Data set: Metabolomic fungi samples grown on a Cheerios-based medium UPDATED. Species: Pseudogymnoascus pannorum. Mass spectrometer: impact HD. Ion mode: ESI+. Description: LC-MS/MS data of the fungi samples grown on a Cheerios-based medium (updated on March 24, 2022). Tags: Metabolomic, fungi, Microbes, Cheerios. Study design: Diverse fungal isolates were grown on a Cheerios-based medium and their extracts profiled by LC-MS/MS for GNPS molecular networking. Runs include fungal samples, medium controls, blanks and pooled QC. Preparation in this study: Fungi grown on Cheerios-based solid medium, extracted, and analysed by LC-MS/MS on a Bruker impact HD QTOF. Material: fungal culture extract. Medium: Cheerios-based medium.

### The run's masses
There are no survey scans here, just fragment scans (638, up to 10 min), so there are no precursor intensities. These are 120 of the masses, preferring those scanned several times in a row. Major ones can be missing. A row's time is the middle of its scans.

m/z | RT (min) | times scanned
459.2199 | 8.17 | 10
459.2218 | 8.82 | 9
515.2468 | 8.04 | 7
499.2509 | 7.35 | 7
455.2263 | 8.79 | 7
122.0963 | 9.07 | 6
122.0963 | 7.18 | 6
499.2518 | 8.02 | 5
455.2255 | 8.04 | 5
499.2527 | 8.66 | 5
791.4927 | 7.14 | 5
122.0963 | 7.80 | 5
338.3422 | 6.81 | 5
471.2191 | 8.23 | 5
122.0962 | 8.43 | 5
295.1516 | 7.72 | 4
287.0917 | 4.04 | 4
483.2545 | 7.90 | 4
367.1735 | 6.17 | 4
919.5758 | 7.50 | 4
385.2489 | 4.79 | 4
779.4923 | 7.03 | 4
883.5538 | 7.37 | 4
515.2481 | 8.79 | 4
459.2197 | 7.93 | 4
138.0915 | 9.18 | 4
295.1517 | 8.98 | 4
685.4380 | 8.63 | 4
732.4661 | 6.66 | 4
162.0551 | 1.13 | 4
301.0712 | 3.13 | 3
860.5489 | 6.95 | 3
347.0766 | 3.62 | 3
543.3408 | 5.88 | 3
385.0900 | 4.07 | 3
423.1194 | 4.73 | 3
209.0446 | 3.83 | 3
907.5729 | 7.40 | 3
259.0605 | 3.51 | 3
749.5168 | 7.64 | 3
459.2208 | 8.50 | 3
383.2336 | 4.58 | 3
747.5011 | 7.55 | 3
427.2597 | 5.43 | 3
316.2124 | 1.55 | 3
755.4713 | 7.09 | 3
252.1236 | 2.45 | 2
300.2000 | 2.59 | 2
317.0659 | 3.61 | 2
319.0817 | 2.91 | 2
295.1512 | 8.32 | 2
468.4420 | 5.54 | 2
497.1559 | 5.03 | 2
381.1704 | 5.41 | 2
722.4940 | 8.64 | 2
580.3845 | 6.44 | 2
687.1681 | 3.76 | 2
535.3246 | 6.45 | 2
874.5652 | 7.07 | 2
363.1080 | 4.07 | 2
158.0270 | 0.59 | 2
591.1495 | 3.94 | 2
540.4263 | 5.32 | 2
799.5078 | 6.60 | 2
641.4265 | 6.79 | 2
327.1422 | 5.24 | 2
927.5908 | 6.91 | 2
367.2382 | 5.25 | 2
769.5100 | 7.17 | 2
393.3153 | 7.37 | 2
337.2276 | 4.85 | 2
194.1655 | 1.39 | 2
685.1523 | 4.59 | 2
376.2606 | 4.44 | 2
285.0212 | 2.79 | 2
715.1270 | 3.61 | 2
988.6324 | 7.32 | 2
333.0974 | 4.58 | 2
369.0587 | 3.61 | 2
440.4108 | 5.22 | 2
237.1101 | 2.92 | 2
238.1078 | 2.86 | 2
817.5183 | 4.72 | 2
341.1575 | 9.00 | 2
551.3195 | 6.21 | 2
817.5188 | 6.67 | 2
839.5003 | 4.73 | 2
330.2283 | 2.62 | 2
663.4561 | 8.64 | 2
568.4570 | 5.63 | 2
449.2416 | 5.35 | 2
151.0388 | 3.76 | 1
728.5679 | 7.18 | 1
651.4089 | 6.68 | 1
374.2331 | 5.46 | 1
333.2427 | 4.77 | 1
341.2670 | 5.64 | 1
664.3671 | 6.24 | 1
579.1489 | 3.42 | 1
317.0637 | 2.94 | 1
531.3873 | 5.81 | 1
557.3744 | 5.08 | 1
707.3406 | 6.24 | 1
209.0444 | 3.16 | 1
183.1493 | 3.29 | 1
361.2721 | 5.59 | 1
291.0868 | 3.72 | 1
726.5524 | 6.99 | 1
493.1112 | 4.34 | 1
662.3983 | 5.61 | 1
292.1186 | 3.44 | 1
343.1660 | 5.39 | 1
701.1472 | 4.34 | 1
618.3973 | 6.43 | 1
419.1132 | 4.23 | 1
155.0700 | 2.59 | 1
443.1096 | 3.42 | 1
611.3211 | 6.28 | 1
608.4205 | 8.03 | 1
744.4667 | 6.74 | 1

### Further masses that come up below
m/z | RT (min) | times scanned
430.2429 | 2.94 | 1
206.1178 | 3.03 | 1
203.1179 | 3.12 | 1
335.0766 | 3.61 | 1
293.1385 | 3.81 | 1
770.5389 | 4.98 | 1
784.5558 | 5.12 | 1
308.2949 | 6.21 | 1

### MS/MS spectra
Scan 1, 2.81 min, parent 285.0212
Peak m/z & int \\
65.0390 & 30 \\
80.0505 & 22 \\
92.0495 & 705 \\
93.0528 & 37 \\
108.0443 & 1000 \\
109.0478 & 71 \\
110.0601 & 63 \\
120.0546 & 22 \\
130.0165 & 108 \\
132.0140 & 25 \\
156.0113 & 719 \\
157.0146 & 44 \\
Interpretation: Level 2: Sulfachloropyridazine | C10H9ClN4O2S | [M+H]+ | Nc1ccc(S(=O)(=O)Nc2ccc(Cl)nn2)cc1. Class: Benzenoids / Benzene and substituted derivatives.
Peak assignments: 65.0390 = C5H5+; 92.0495 = C6H6N+ (piece *c1ccc(N)cc1); 108.0443 = C6H6NO+; 110.0601 = C6H8NO+; 120.0546 = C6H6N3+; 130.0165 = C4H5ClN3+ (piece *Nc1ccc(Cl)nn1); 156.0113 = C6H6NO2S+ (piece *S(=O)(=O)c1ccc(N)cc1)

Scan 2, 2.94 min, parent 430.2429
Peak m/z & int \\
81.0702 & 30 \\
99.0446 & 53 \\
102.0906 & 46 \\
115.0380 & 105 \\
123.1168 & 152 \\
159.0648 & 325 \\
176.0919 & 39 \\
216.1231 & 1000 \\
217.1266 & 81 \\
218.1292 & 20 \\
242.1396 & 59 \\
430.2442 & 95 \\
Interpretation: [M+H]+ of C21H35NO8, probably COC(=O)CCC(=O)OCCN1C(C)(C)CC(OC(=O)CCC(=O)OC)CC1(C)C. Class: Carboxylic acids and derivatives.
Peak assignments: 99.0446 = C5H7O2+; 102.0906 = C5H12NO+; 115.0380 = C5H7O3+ (piece *C(=O)CCC(=O)OC); 123.1168 = C9H15+; 159.0648 = C7H11O4+ (piece *CCOC(=O)CCC(=O)OC); 216.1231 = C10H18NO4+; 430.2442 = precursor
Candidates for C21H35NO8 [M+H]+, with the chance of each: COC(=O)CCC(=O)OCCN1C(C)(C)CC(OC(=O)CCC(=O)OC)CC1(C)C, p=0.78; something else, p=0.22

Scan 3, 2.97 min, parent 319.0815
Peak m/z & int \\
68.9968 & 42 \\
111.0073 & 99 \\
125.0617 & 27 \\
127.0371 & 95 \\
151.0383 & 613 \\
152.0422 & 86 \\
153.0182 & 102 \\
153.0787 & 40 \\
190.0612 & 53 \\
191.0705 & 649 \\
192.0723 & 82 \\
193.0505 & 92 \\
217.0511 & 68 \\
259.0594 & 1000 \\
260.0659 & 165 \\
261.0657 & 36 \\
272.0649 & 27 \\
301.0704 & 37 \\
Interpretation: Putatively Octoketide 4b (C16H14O7, [M+H]+): Cc1cc(O)cc2c1C(=O)CC(O)(Cc1cc(=O)cc(O)o1)O2. Belongs to Benzopyrans.
Peak assignments: 68.9968 = C3HO2+; 111.0073 = C5H3O3+ (piece *c1cc(=O)cc(O)o1); 151.0383 = C8H7O3+; 153.0182 = C7H5O4+; 191.0705 = C11H11O3+; 259.0594 = C14H11O5+ (C2H4O2 lost); 301.0704 = C16H13O6+ (H2O lost)

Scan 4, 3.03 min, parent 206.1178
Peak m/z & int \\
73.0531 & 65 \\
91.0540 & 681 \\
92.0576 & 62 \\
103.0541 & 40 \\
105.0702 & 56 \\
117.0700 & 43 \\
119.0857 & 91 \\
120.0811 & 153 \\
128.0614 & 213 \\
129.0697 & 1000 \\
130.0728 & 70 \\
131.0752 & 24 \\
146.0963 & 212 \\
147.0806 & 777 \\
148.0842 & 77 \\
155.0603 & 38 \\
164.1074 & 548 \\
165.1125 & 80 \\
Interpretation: [M+H]+ of C12H15NO2; best candidate, uncertain: N-(3-oxo-1-phenylbutan-2-yl)acetamide, CC(=O)NC(Cc1ccccc1)C(C)=O. Class: Benzene and substituted derivatives.
Peak assignments: 91.0540 = C7H7+; 105.0702 = C8H9+; 117.0700 = C9H9+ (C3H7NO2 lost); 119.0857 = C9H11+ (C3H5NO2 lost); 120.0811 = C8H10N+ (C4H6O2 lost); 128.0614 = C10H8+•; 129.0697 = C10H9+ (C2H7NO2 lost); 146.0963 = C10H12N+ (C2H4O2 lost); 147.0806 = C10H11O+ (C2H5NO lost); 164.1074 = C10H14NO+ (C2H2O lost)
Candidates for C12H15NO2 [M+H]+, with the chance of each: N-(3-oxo-1-phenylbutan-2-yl)acetamide, CC(=O)NC(Cc1ccccc1)C(C)=O, p=0.61; something else, p=0.39

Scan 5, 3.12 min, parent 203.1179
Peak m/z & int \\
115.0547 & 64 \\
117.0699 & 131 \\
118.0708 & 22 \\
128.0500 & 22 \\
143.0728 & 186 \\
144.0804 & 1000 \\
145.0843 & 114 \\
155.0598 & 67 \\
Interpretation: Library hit: N-Acetyltryptamine; C12H14N2O; [M+H]+; C(Cc1c[nH]c2ccccc12)NC(C)=O. Regioisomers cannot be ruled out by MS2. Belongs to Organoheterocyclic compounds > Indoles and derivatives.
Peak assignments: 115.0547 = C9H7+ (C3H8N2O lost); 117.0699 = C9H9+ (C3H6N2O lost); 128.0500 = C9H6N+ (C3H9NO lost); 143.0728 = C10H9N+•; 144.0804 = C10H10N+ (piece *CCc1c[nH]c2ccccc12); 155.0598 = C10H7N2+

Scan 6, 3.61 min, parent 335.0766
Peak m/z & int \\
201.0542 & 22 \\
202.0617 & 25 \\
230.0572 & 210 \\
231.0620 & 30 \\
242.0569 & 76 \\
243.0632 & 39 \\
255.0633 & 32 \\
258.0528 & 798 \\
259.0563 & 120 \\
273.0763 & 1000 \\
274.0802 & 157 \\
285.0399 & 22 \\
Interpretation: [M+H]+ of C16H14O8; a weak lead is COc1cc(O)cc(C(=O)O)c1Oc1cc(C)cc(O)c1C(=O)O or something close to it.
Peak assignments: 230.0572 = C13H10O4+•; 258.0528 = C14H10O5+•; 273.0763 = C15H13O5+ (CH2O3 lost)
Candidates for C16H14O8 [M+H]+, with the chance of each: COc1cc(O)cc(C(=O)O)c1Oc1cc(C)cc(O)c1C(=O)O, p=0.24; Barceloneic acid B, COc1cc(O)c(Oc2cc(C)cc(O)c2C(=O)O)c(C(=O)O)c1, p=0.10; something else, p=0.66

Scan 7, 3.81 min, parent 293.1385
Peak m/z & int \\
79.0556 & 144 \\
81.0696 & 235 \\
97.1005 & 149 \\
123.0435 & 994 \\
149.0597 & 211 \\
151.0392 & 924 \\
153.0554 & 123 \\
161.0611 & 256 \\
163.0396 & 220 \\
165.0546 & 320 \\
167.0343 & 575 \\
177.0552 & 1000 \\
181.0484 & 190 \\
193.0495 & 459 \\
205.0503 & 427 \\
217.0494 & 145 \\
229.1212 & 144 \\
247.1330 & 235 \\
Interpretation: [M+H]+ of C16H20O5; a weak lead is curvularin, CC1CCCCCC(=O)c2c(O)cc(O)cc2CC(=O)O1 or something close to it. Class: Macrolides and analogues.
Peak assignments: 81.0696 = C6H9+; 97.1005 = C7H13+; 149.0597 = C9H9O2+; 151.0392 = C8H7O3+; 153.0554 = C8H9O3+; 163.0396 = C9H7O3+; 165.0546 = C9H9O3+; 167.0343 = C8H7O4+; 177.0552 = C10H9O3+; 193.0495 = C10H9O4+; 205.0503 = C11H9O4+ (C5H12O lost); 229.1212 = C15H17O2+ (CH2O2 + H2O lost); 247.1330 = C15H19O3+ (CH2O2 lost)
Candidates for C16H20O5 [M+H]+, with the chance of each: curvularin, CC1CCCCCC(=O)c2c(O)cc(O)cc2CC(=O)O1, p=0.46; something else, p=0.54

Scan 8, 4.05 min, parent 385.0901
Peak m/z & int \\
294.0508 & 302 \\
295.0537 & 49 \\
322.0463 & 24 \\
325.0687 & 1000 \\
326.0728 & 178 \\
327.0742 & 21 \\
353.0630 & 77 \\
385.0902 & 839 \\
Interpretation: [M+Na]+, C18H18O8, COC(=O)c1cc(O)cc(OC)c1Oc1cc(C)cc(O)c1C(=O)OC, methyl asterrate [level 2]. Belongs to Benzenoids / Benzene and substituted derivatives.
Peak assignments: 294.0508 = C15H11NaO5+•; 325.0687 = C16H14NaO6+ (C2H4O2 lost); 353.0630 = C17H14NaO7+ (CH4O lost); 385.0902 = precursor

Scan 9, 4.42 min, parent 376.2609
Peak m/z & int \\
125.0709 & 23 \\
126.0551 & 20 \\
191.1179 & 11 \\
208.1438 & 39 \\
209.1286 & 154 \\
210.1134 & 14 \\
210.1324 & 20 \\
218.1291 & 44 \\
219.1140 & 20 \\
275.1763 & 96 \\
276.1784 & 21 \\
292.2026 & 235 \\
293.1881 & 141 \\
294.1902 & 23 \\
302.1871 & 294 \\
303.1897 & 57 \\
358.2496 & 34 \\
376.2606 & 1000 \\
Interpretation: [M+H]+ of C21H33N3O3, probably CC(C)(C)C(=O)Nc1cc(NC(=O)C(C)(C)C)cc(NC(=O)C(C)(C)C)c1. Class: Benzene and substituted derivatives.
Peak assignments: 125.0709 = C6H9N2O+; 126.0551 = C6H8NO2+; 208.1438 = C11H18N3O+; 209.1286 = C11H17N2O2+; 218.1291 = C12H16N3O+; 275.1763 = C16H23N2O2+ (piece *c1cc(NC(=O)C(C)(C)C)cc(NC(=O)C(C)(C)C)c1); 292.2026 = C16H26N3O2+ (piece *Nc1cc(NC(=O)C(C)(C)C)cc(NC(=O)C(C)(C)C)c1); 293.1881 = C19H23N3+•; 358.2496 = C21H32N3O2+ (H2O lost); 376.2606 = precursor
Candidates for C21H33N3O3 [M+H]+, with the chance of each: CC(C)(C)C(=O)Nc1cc(NC(=O)C(C)(C)C)cc(NC(=O)C(C)(C)C)c1, p=0.71; something else, p=0.29

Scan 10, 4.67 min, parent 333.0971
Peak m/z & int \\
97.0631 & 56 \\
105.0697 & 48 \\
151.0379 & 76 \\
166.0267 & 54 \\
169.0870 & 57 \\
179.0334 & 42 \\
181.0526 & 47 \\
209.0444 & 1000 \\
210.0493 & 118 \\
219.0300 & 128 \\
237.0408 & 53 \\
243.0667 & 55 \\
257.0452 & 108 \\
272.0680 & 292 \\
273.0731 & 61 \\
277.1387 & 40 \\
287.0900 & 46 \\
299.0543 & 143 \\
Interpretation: [M+H]+ of C17H16O7; a weak lead is sulochrin, COC(=O)c1cc(O)cc(OC)c1C(=O)c1c(O)cc(C)cc1O or something close to it. Class: Benzene and substituted derivatives.
Peak assignments: 105.0697 = C8H9+; 151.0379 = C8H7O3+; 179.0334 = C9H7O4+; 209.0444 = C10H9O5+; 257.0452 = C14H9O5+ (C3H8O2 lost); 272.0680 = C15H12O5+•; 299.0543 = C16H11O6+
Candidates for C17H16O7 [M+H]+, with the chance of each: sulochrin, COC(=O)c1cc(O)cc(OC)c1C(=O)c1c(O)cc(C)cc1O, p=0.18; COC(=O)c1cc(OC)cc(O)c1C(=O)c1c(O)cc(C)cc1O, p=0.04; COC(=O)c1cc(O)cc(OC)c1C(=O)c1c(O)ccc(C)c1O, p=0.04; something else, p=0.74

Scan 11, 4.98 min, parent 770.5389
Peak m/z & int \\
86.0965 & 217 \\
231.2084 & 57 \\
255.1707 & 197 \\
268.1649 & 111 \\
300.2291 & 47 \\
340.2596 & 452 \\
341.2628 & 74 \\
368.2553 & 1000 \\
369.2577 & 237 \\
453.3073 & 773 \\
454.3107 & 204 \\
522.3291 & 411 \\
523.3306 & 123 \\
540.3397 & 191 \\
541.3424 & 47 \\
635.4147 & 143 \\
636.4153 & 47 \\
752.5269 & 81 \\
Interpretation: [M+H]+ of C38H71N7O9; a weak lead is CCCCCCCC(=O)NCC(=O)NC(C)C(=O)NC(CC(C)C)C(=O)NC(C)(C)C(=O)NC(CO)C(=O)NC(C(=O)NC(CO)CC(C)C)C(C)CC or something close to it.
Peak assignments: 86.0965 = C5H12N+; 255.1707 = C13H23N2O3+; 268.1649 = C13H22N3O3+; 340.2596 = C18H34N3O3+; 522.3291 = C26H44N5O6+; 540.3397 = C26H46N5O7+; 752.5269 = C38H70N7O8+ (H2O lost)
Candidates for C38H71N7O9 [M+H]+, with the chance of each: CCCCCCCC(=O)NCC(=O)NC(C)C(=O)NC(CC(C)C)C(=O)NC(C)(C)C(=O)NC(CO)C(=O)NC(C(=O)NC(CO)CC(C)C)C(C)CC, p=0.23; something else, p=0.77

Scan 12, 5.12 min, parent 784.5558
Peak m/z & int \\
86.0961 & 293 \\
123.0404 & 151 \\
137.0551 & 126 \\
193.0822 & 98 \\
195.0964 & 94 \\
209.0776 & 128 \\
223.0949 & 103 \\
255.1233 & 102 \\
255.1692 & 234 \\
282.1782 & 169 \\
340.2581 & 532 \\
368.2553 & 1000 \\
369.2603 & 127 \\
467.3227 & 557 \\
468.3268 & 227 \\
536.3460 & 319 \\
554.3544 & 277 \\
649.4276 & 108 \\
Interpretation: [M+H]+ of C39H73N7O9; a weak lead is CCCCCCCC(=O)NCC(=O)NC(C)C(=O)NC(CC(C)C)C(=O)NC(C)(CC)C(=O)NC(CO)C(=O)NC(C(=O)NC(CO)CC(C)C)C(C)CC or something close to it. Class: Polypeptides.
Peak assignments: 86.0961 = C5H12N+; 137.0551 = C3H9N2O4+; 223.0949 = C10H13N3O3+•; 554.3544 = C27H48N5O7+; 649.4276 = C35H59N3O8+•
Candidates for C39H73N7O9 [M+H]+, with the chance of each: CCCCCCCC(=O)NCC(=O)NC(C)C(=O)NC(CC(C)C)C(=O)NC(C)(CC)C(=O)NC(CO)C(=O)NC(C(=O)NC(CO)CC(C)C)C(C)CC, p=0.26; something else, p=0.74

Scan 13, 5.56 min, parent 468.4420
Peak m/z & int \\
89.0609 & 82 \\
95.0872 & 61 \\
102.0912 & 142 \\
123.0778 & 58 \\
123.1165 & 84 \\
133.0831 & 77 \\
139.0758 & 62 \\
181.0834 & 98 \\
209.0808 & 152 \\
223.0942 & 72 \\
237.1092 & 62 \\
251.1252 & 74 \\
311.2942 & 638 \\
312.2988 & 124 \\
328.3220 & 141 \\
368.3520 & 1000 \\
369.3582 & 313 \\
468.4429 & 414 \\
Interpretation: [M+H]+ of C29H57NO3; probably CCCCCCCCCCCCCCCCCC(=O)OCCN1C(C)(C)CC(O)CC1(C)C or a near isomer.
Peak assignments: 102.0912 = C5H12NO+; 123.1165 = C9H15+; 139.0758 = C8H11O2+; 311.2942 = C20H39O2+; 328.3220 = C20H42NO2+; 368.3520 = C23H46NO2+; 468.4429 = precursor

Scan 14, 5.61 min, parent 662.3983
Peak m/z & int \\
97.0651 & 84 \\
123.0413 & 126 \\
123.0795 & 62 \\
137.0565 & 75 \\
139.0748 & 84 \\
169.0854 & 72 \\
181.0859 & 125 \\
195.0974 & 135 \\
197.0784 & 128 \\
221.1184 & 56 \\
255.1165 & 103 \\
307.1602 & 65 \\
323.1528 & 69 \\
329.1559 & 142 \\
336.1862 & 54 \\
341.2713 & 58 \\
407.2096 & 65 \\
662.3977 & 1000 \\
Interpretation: [M+Na]+ of C33H57N3O9; a weak lead is Enniatin B, CC(C)C1OC(=O)C(C(C)C)N(C)C(=O)C(C(C)C)OC(=O)C(C(C)C)N(C)C(=O)C(C(C)C)OC(=O)C(C(C)C)N(C)C1=O or something close to it. Another ion of the same compound would help confirm this.
Peak assignments: 97.0651 = C6H9O+; 123.0795 = C8H11O+; 139.0748 = C8H11O2+; 169.0854 = C9H13O3+; 181.0859 = C10H13O3+; 195.0974 = C6H15N2O5+; 197.0784 = C8H14NaO4+; 255.1165 = C20H15+; 336.1862 = C26H24+•; 341.2713 = C23H35NO+•; 662.3977 = precursor

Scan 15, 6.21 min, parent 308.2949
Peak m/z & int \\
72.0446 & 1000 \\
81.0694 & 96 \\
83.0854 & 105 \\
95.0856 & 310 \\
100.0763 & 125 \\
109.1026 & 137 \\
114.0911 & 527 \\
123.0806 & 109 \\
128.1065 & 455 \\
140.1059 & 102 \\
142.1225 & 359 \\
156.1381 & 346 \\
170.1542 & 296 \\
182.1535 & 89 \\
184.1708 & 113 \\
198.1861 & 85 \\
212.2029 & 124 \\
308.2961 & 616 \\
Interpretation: A weak lead: FA 18:2 amide of dimethylamine, C20H37NO, [M+H]+.
Peak assignments: 72.0446 = C3H6NO+; 81.0694 = C6H9+; 83.0854 = C6H11+; 95.0856 = C7H11+; 100.0763 = C5H10NO+; 114.0911 = C6H12NO+; 123.0806 = C8H11O+; 128.1065 = C7H14NO+; 142.1225 = C8H16NO+; 156.1381 = C9H18NO+; 170.1542 = C10H20NO+; 182.1535 = C11H20NO+; 308.2961 = precursor

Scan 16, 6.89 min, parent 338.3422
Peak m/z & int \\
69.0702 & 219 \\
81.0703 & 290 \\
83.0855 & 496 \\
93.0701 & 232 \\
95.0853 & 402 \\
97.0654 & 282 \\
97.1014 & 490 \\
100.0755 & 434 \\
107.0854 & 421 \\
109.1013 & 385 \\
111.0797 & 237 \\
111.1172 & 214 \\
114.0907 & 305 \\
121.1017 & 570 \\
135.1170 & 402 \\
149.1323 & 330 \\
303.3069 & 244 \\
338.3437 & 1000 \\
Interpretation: Level 3: C22H43NO | [M+H]+ | FA 22:1 amide or isomer. The chain is known only by its carbons and double bonds.
Peak assignments: 69.0702 = C5H9+; 81.0703 = C6H9+; 83.0855 = C6H11+; 93.0701 = C7H9+; 95.0853 = C7H11+; 97.0654 = C6H9O+; 97.1014 = C7H13+; 100.0755 = C5H10NO+; 107.0854 = C8H11+; 109.1013 = C8H13+; 111.0797 = C7H11O+; 111.1172 = C8H15+; 114.0907 = C6H12NO+; 121.1017 = C9H13+; 135.1170 = C10H15+; 149.1323 = C11H17+; 338.3437 = precursor

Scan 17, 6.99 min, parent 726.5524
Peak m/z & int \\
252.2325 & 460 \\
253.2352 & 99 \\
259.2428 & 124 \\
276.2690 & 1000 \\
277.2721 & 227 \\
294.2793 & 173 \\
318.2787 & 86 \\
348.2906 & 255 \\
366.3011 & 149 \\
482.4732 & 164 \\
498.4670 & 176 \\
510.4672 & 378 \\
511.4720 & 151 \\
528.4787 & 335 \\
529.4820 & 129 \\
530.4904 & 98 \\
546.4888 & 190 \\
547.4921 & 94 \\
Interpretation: [M+H]+ of HexCer 35:3;O3, C41H75NO9.
Peak assignments: 252.2325 = C16H30NO+; 259.2428 = C19H31+; 276.2690 = C19H34N+; 294.2793 = C19H36NO+; 318.2787 = C21H36NO+; 348.2906 = C22H38NO2+; 366.3011 = C22H40NO3+; 482.4732 = C34H60N+; 498.4670 = C34H60NO+; 528.4787 = C35H62NO2+; 546.4888 = C35H64NO3+

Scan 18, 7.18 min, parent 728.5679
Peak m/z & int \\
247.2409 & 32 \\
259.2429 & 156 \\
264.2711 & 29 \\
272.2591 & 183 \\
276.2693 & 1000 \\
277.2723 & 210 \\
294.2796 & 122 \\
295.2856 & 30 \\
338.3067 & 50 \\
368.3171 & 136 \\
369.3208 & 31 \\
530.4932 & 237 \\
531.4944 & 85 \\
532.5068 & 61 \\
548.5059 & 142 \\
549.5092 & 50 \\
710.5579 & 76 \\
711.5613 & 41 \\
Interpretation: [M+H]+ of HexCer 35:2;O3, C41H77NO9.
Peak assignments: 272.2591 = C16H34NO2+; 276.2693 = C19H34N+; 294.2796 = C19H36NO+; 368.3171 = C22H42NO3+; 530.4932 = C35H64NO2+; 532.5068 = C35H66NO2+; 710.5579 = C41H76NO8+ (H2O lost)

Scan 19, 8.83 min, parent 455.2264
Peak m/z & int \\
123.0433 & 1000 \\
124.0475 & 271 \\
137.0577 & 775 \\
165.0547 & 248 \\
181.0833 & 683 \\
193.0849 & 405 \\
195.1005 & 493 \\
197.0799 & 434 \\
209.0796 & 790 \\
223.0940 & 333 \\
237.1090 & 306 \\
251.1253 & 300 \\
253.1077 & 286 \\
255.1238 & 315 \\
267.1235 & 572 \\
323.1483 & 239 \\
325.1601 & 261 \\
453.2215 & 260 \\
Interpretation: Ion C21H36NaO9+, likely [M+Na]+ of C21H36O9; structure open.
Peak assignments: 137.0577 = C6H10NaO2+; 165.0547 = C9H9O3+; 181.0833 = C8H14NaO3+; 193.0849 = C11H13O3+; 195.1005 = C11H15O3+; 197.0799 = C10H13O4+; 223.0940 = C10H16NaO4+; 237.1090 = C11H18NaO4+; 251.1253 = C12H20NaO4+; 253.1077 = C13H17O5+; 267.1235 = C14H19O5+

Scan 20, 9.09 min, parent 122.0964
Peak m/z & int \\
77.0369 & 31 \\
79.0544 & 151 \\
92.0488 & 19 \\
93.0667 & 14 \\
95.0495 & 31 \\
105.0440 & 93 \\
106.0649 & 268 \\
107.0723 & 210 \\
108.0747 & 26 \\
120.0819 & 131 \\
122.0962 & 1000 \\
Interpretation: Ion C8H12N+, likely [M+H]+ of C8H11N; structure open.
Peak assignments: 79.0544 = C6H7+ (C2H5N lost); 92.0488 = C6H6N+ (C2H6 lost); 106.0649 = C7H8N+ (CH4 lost); 107.0723 = C7H9N+•; 122.0962 = precursor
Candidates for C8H11N [M+H]+, with the chance of each: 2,4,6-Trimethylpyridine, Cc1cc(C)nc(C)c1, p=0.38; 2,3,6-trimethylpyridine, Cc1ccc(C)c(C)n1, p=0.04; something else, p=0.58

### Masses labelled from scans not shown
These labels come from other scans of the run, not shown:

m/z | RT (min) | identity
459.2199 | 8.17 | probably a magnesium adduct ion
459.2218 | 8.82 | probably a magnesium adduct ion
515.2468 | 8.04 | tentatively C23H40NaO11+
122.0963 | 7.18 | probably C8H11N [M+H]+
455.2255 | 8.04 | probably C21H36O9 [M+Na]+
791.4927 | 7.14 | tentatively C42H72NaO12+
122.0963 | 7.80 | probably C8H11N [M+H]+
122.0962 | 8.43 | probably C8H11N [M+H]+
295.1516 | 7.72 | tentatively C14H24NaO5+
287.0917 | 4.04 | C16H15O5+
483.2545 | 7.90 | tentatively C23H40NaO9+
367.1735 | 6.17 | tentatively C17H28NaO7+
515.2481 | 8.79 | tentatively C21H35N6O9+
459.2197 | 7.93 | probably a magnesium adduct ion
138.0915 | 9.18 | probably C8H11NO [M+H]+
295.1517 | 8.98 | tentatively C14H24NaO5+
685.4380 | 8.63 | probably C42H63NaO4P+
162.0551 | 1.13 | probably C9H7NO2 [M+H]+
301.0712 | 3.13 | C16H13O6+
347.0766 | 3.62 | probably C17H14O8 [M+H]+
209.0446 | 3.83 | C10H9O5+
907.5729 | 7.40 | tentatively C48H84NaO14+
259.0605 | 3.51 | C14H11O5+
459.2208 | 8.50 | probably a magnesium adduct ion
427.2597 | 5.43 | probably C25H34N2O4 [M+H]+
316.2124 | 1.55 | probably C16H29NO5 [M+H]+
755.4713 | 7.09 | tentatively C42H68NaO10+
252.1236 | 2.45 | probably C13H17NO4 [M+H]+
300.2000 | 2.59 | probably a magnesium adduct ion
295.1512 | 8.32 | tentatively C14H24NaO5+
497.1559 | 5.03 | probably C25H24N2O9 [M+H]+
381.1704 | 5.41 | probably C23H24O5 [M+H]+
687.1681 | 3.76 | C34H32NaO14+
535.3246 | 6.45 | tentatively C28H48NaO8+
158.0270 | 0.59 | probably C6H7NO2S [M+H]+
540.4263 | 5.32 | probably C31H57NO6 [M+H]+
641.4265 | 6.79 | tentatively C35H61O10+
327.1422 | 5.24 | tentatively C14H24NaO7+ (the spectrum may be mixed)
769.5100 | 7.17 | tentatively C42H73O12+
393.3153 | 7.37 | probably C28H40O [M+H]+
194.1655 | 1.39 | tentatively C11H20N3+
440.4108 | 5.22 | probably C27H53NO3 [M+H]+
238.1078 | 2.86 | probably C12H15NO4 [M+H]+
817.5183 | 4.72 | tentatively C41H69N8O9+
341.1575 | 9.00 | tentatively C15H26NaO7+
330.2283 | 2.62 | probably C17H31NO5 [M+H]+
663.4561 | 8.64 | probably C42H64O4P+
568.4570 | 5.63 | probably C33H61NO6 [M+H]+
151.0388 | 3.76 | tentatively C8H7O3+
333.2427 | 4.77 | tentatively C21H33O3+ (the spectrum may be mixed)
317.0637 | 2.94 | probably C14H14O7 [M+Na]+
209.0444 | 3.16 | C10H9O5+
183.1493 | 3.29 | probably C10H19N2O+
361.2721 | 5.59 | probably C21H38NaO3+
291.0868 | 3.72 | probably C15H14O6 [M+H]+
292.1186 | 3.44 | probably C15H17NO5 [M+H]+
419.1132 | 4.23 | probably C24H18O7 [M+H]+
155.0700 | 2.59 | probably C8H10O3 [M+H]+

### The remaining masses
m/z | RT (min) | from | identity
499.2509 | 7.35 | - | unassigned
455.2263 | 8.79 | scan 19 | probably C21H36O9 [M+Na]+
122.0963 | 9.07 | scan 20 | probably C8H11N [M+H]+
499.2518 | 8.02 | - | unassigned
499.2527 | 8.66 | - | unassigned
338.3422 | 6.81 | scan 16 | tentatively FA 22:1 amide or an isomer, C22H43NO [M+H]+, usually a lab contaminant
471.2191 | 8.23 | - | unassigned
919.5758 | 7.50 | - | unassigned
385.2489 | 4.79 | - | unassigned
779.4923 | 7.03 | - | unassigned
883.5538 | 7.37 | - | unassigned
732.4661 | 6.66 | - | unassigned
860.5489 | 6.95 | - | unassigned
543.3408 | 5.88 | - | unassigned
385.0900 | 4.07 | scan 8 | putatively methyl asterrate, C18H18O8 [M+Na]+
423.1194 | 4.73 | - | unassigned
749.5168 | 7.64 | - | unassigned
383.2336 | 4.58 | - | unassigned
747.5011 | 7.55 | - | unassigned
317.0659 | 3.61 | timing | probably [M+H-H2O]+ of the molecule that gives 335.0766 (tentatively COc1cc(O)cc(C(=O)O)c1Oc1cc(C)cc(O)c1C(=O)O or an isomer)
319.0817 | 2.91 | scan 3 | putatively Octoketide 4b, C16H14O7 [M+H]+
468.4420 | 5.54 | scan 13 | likely CCCCCCCCCCCCCCCCCC(=O)OCCN1C(C)(C)CC(O)CC1(C)C or an isomer, C29H57NO3 [M+H]+, usually a lab contaminant
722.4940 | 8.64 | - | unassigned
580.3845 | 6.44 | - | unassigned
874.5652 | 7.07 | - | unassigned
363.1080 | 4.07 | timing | probably [M+H]+ of the molecule that gives 385.0900 (putatively methyl asterrate)
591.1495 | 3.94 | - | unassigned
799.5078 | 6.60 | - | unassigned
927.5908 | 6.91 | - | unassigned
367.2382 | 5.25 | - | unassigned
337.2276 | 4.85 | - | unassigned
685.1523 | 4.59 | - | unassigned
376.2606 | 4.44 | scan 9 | likely CC(C)(C)C(=O)Nc1cc(NC(=O)C(C)(C)C)cc(NC(=O)C(C)(C)C)c1, C21H33N3O3 [M+H]+, usually a lab contaminant
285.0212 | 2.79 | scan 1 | putatively Sulfachloropyridazine, C10H9ClN4O2S [M+H]+, often an added standard
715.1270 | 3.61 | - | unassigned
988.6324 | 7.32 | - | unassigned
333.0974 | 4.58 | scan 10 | tentatively sulochrin or an isomer, C17H16O7 [M+H]+
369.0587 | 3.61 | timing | probably [M+Na]+ of the molecule that gives 347.0766 (C17H14O8)
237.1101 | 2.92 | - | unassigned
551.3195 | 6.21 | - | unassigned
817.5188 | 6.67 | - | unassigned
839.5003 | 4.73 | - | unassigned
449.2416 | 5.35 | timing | probably [M+Na]+ of the molecule that gives 427.2597 (C25H34N2O4)
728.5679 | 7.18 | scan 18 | HexCer 35:2;O3, C41H77NO9 [M+H]+
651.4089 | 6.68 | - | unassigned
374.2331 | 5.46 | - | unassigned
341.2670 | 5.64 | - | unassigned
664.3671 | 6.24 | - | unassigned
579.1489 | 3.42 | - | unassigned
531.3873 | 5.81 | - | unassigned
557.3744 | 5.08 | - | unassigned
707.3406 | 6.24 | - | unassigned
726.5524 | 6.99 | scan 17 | HexCer 35:3;O3, C41H75NO9 [M+H]+
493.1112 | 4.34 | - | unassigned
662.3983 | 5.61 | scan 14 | tentatively Enniatin B or an isomer, C33H57N3O9 [M+Na]+
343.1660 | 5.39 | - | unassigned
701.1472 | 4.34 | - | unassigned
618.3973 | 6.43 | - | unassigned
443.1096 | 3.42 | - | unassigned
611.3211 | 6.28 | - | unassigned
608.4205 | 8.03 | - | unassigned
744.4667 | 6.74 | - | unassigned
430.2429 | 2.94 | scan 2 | likely COC(=O)CCC(=O)OCCN1C(C)(C)CC(OC(=O)CCC(=O)OC)CC1(C)C, C21H35NO8 [M+H]+, usually a lab contaminant
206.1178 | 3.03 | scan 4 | tentatively N-(3-oxo-1-phenylbutan-2-yl)acetamide, C12H15NO2 [M+H]+
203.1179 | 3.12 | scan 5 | putatively N-Acetyltryptamine, C12H14N2O [M+H]+
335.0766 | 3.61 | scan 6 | tentatively COc1cc(O)cc(C(=O)O)c1Oc1cc(C)cc(O)c1C(=O)O or an isomer, C16H14O8 [M+H]+
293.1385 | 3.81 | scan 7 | tentatively curvularin or an isomer, C16H20O5 [M+H]+
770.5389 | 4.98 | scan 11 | tentatively CCCCCCCC(=O)NCC(=O)NC(C)C(=O)NC(CC(C)C)C(=O)NC(C)(C)C(=O)NC(CO)C(=O)NC(C(=O)NC(CO)CC(C)C)C(C)CC or an isomer, C38H71N7O9 [M+H]+
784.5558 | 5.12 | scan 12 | tentatively CCCCCCCC(=O)NCC(=O)NC(C)C(=O)NC(CC(C)C)C(=O)NC(C)(CC)C(=O)NC(CO)C(=O)NC(C(=O)NC(CO)CC(C)C)C(C)CC or an isomer, C39H73N7O9 [M+H]+
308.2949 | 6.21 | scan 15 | tentatively FA 18:2 amide of dimethylamine, C20H37NO [M+H]+

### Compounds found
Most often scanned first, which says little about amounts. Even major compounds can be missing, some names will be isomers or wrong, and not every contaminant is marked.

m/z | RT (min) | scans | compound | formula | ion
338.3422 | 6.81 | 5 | tentatively FA 22:1 amide or an isomer, usually a lab contaminant | C22H43NO | [M+H]+
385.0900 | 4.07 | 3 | putatively methyl asterrate | C18H18O8 | [M+Na]+
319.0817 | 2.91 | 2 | putatively Octoketide 4b | C16H14O7 | [M+H]+
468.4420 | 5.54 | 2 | likely CCCCCCCCCCCCCCCCCC(=O)OCCN1C(C)(C)CC(O)CC1(C)C or an isomer, usually a lab contaminant | C29H57NO3 | [M+H]+
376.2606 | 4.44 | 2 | likely CC(C)(C)C(=O)Nc1cc(NC(=O)C(C)(C)C)cc(NC(=O)C(C)(C)C)c1, usually a lab contaminant | C21H33N3O3 | [M+H]+
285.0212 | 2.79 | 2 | putatively Sulfachloropyridazine, often an added standard | C10H9ClN4O2S | [M+H]+
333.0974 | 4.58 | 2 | tentatively sulochrin or an isomer | C17H16O7 | [M+H]+
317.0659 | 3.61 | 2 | tentatively COc1cc(O)cc(C(=O)O)c1Oc1cc(C)cc(O)c1C(=O)O or an isomer | C16H14O8 | probably [M+H-H2O]+
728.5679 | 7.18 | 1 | HexCer 35:2;O3 | C41H77NO9 | [M+H]+
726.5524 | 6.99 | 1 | HexCer 35:3;O3 | C41H75NO9 | [M+H]+
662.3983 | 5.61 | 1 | tentatively Enniatin B or an isomer | C33H57N3O9 | [M+Na]+
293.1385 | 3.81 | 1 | tentatively curvularin or an isomer | C16H20O5 | [M+H]+
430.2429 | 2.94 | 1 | likely COC(=O)CCC(=O)OCCN1C(C)(C)CC(OC(=O)CCC(=O)OC)CC1(C)C, usually a lab contaminant | C21H35NO8 | [M+H]+
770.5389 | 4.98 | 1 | tentatively CCCCCCCC(=O)NCC(=O)NC(C)C(=O)NC(CC(C)C)C(=O)NC(C)(C)C(=O)NC(CO)C(=O)NC(C(=O)NC(CO)CC(C)C)C(C)CC or an isomer | C38H71N7O9 | [M+H]+
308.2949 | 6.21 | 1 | tentatively FA 18:2 amide of dimethylamine | C20H37NO | [M+H]+
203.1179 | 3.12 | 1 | putatively N-Acetyltryptamine | C12H14N2O | [M+H]+
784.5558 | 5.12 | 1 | tentatively CCCCCCCC(=O)NCC(=O)NC(C)C(=O)NC(CC(C)C)C(=O)NC(C)(CC)C(=O)NC(CO)C(=O)NC(C(=O)NC(CO)CC(C)C)C(C)CC or an isomer | C39H73N7O9 | [M+H]+
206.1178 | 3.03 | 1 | tentatively N-(3-oxo-1-phenylbutan-2-yl)acetamide | C12H15NO2 | [M+H]+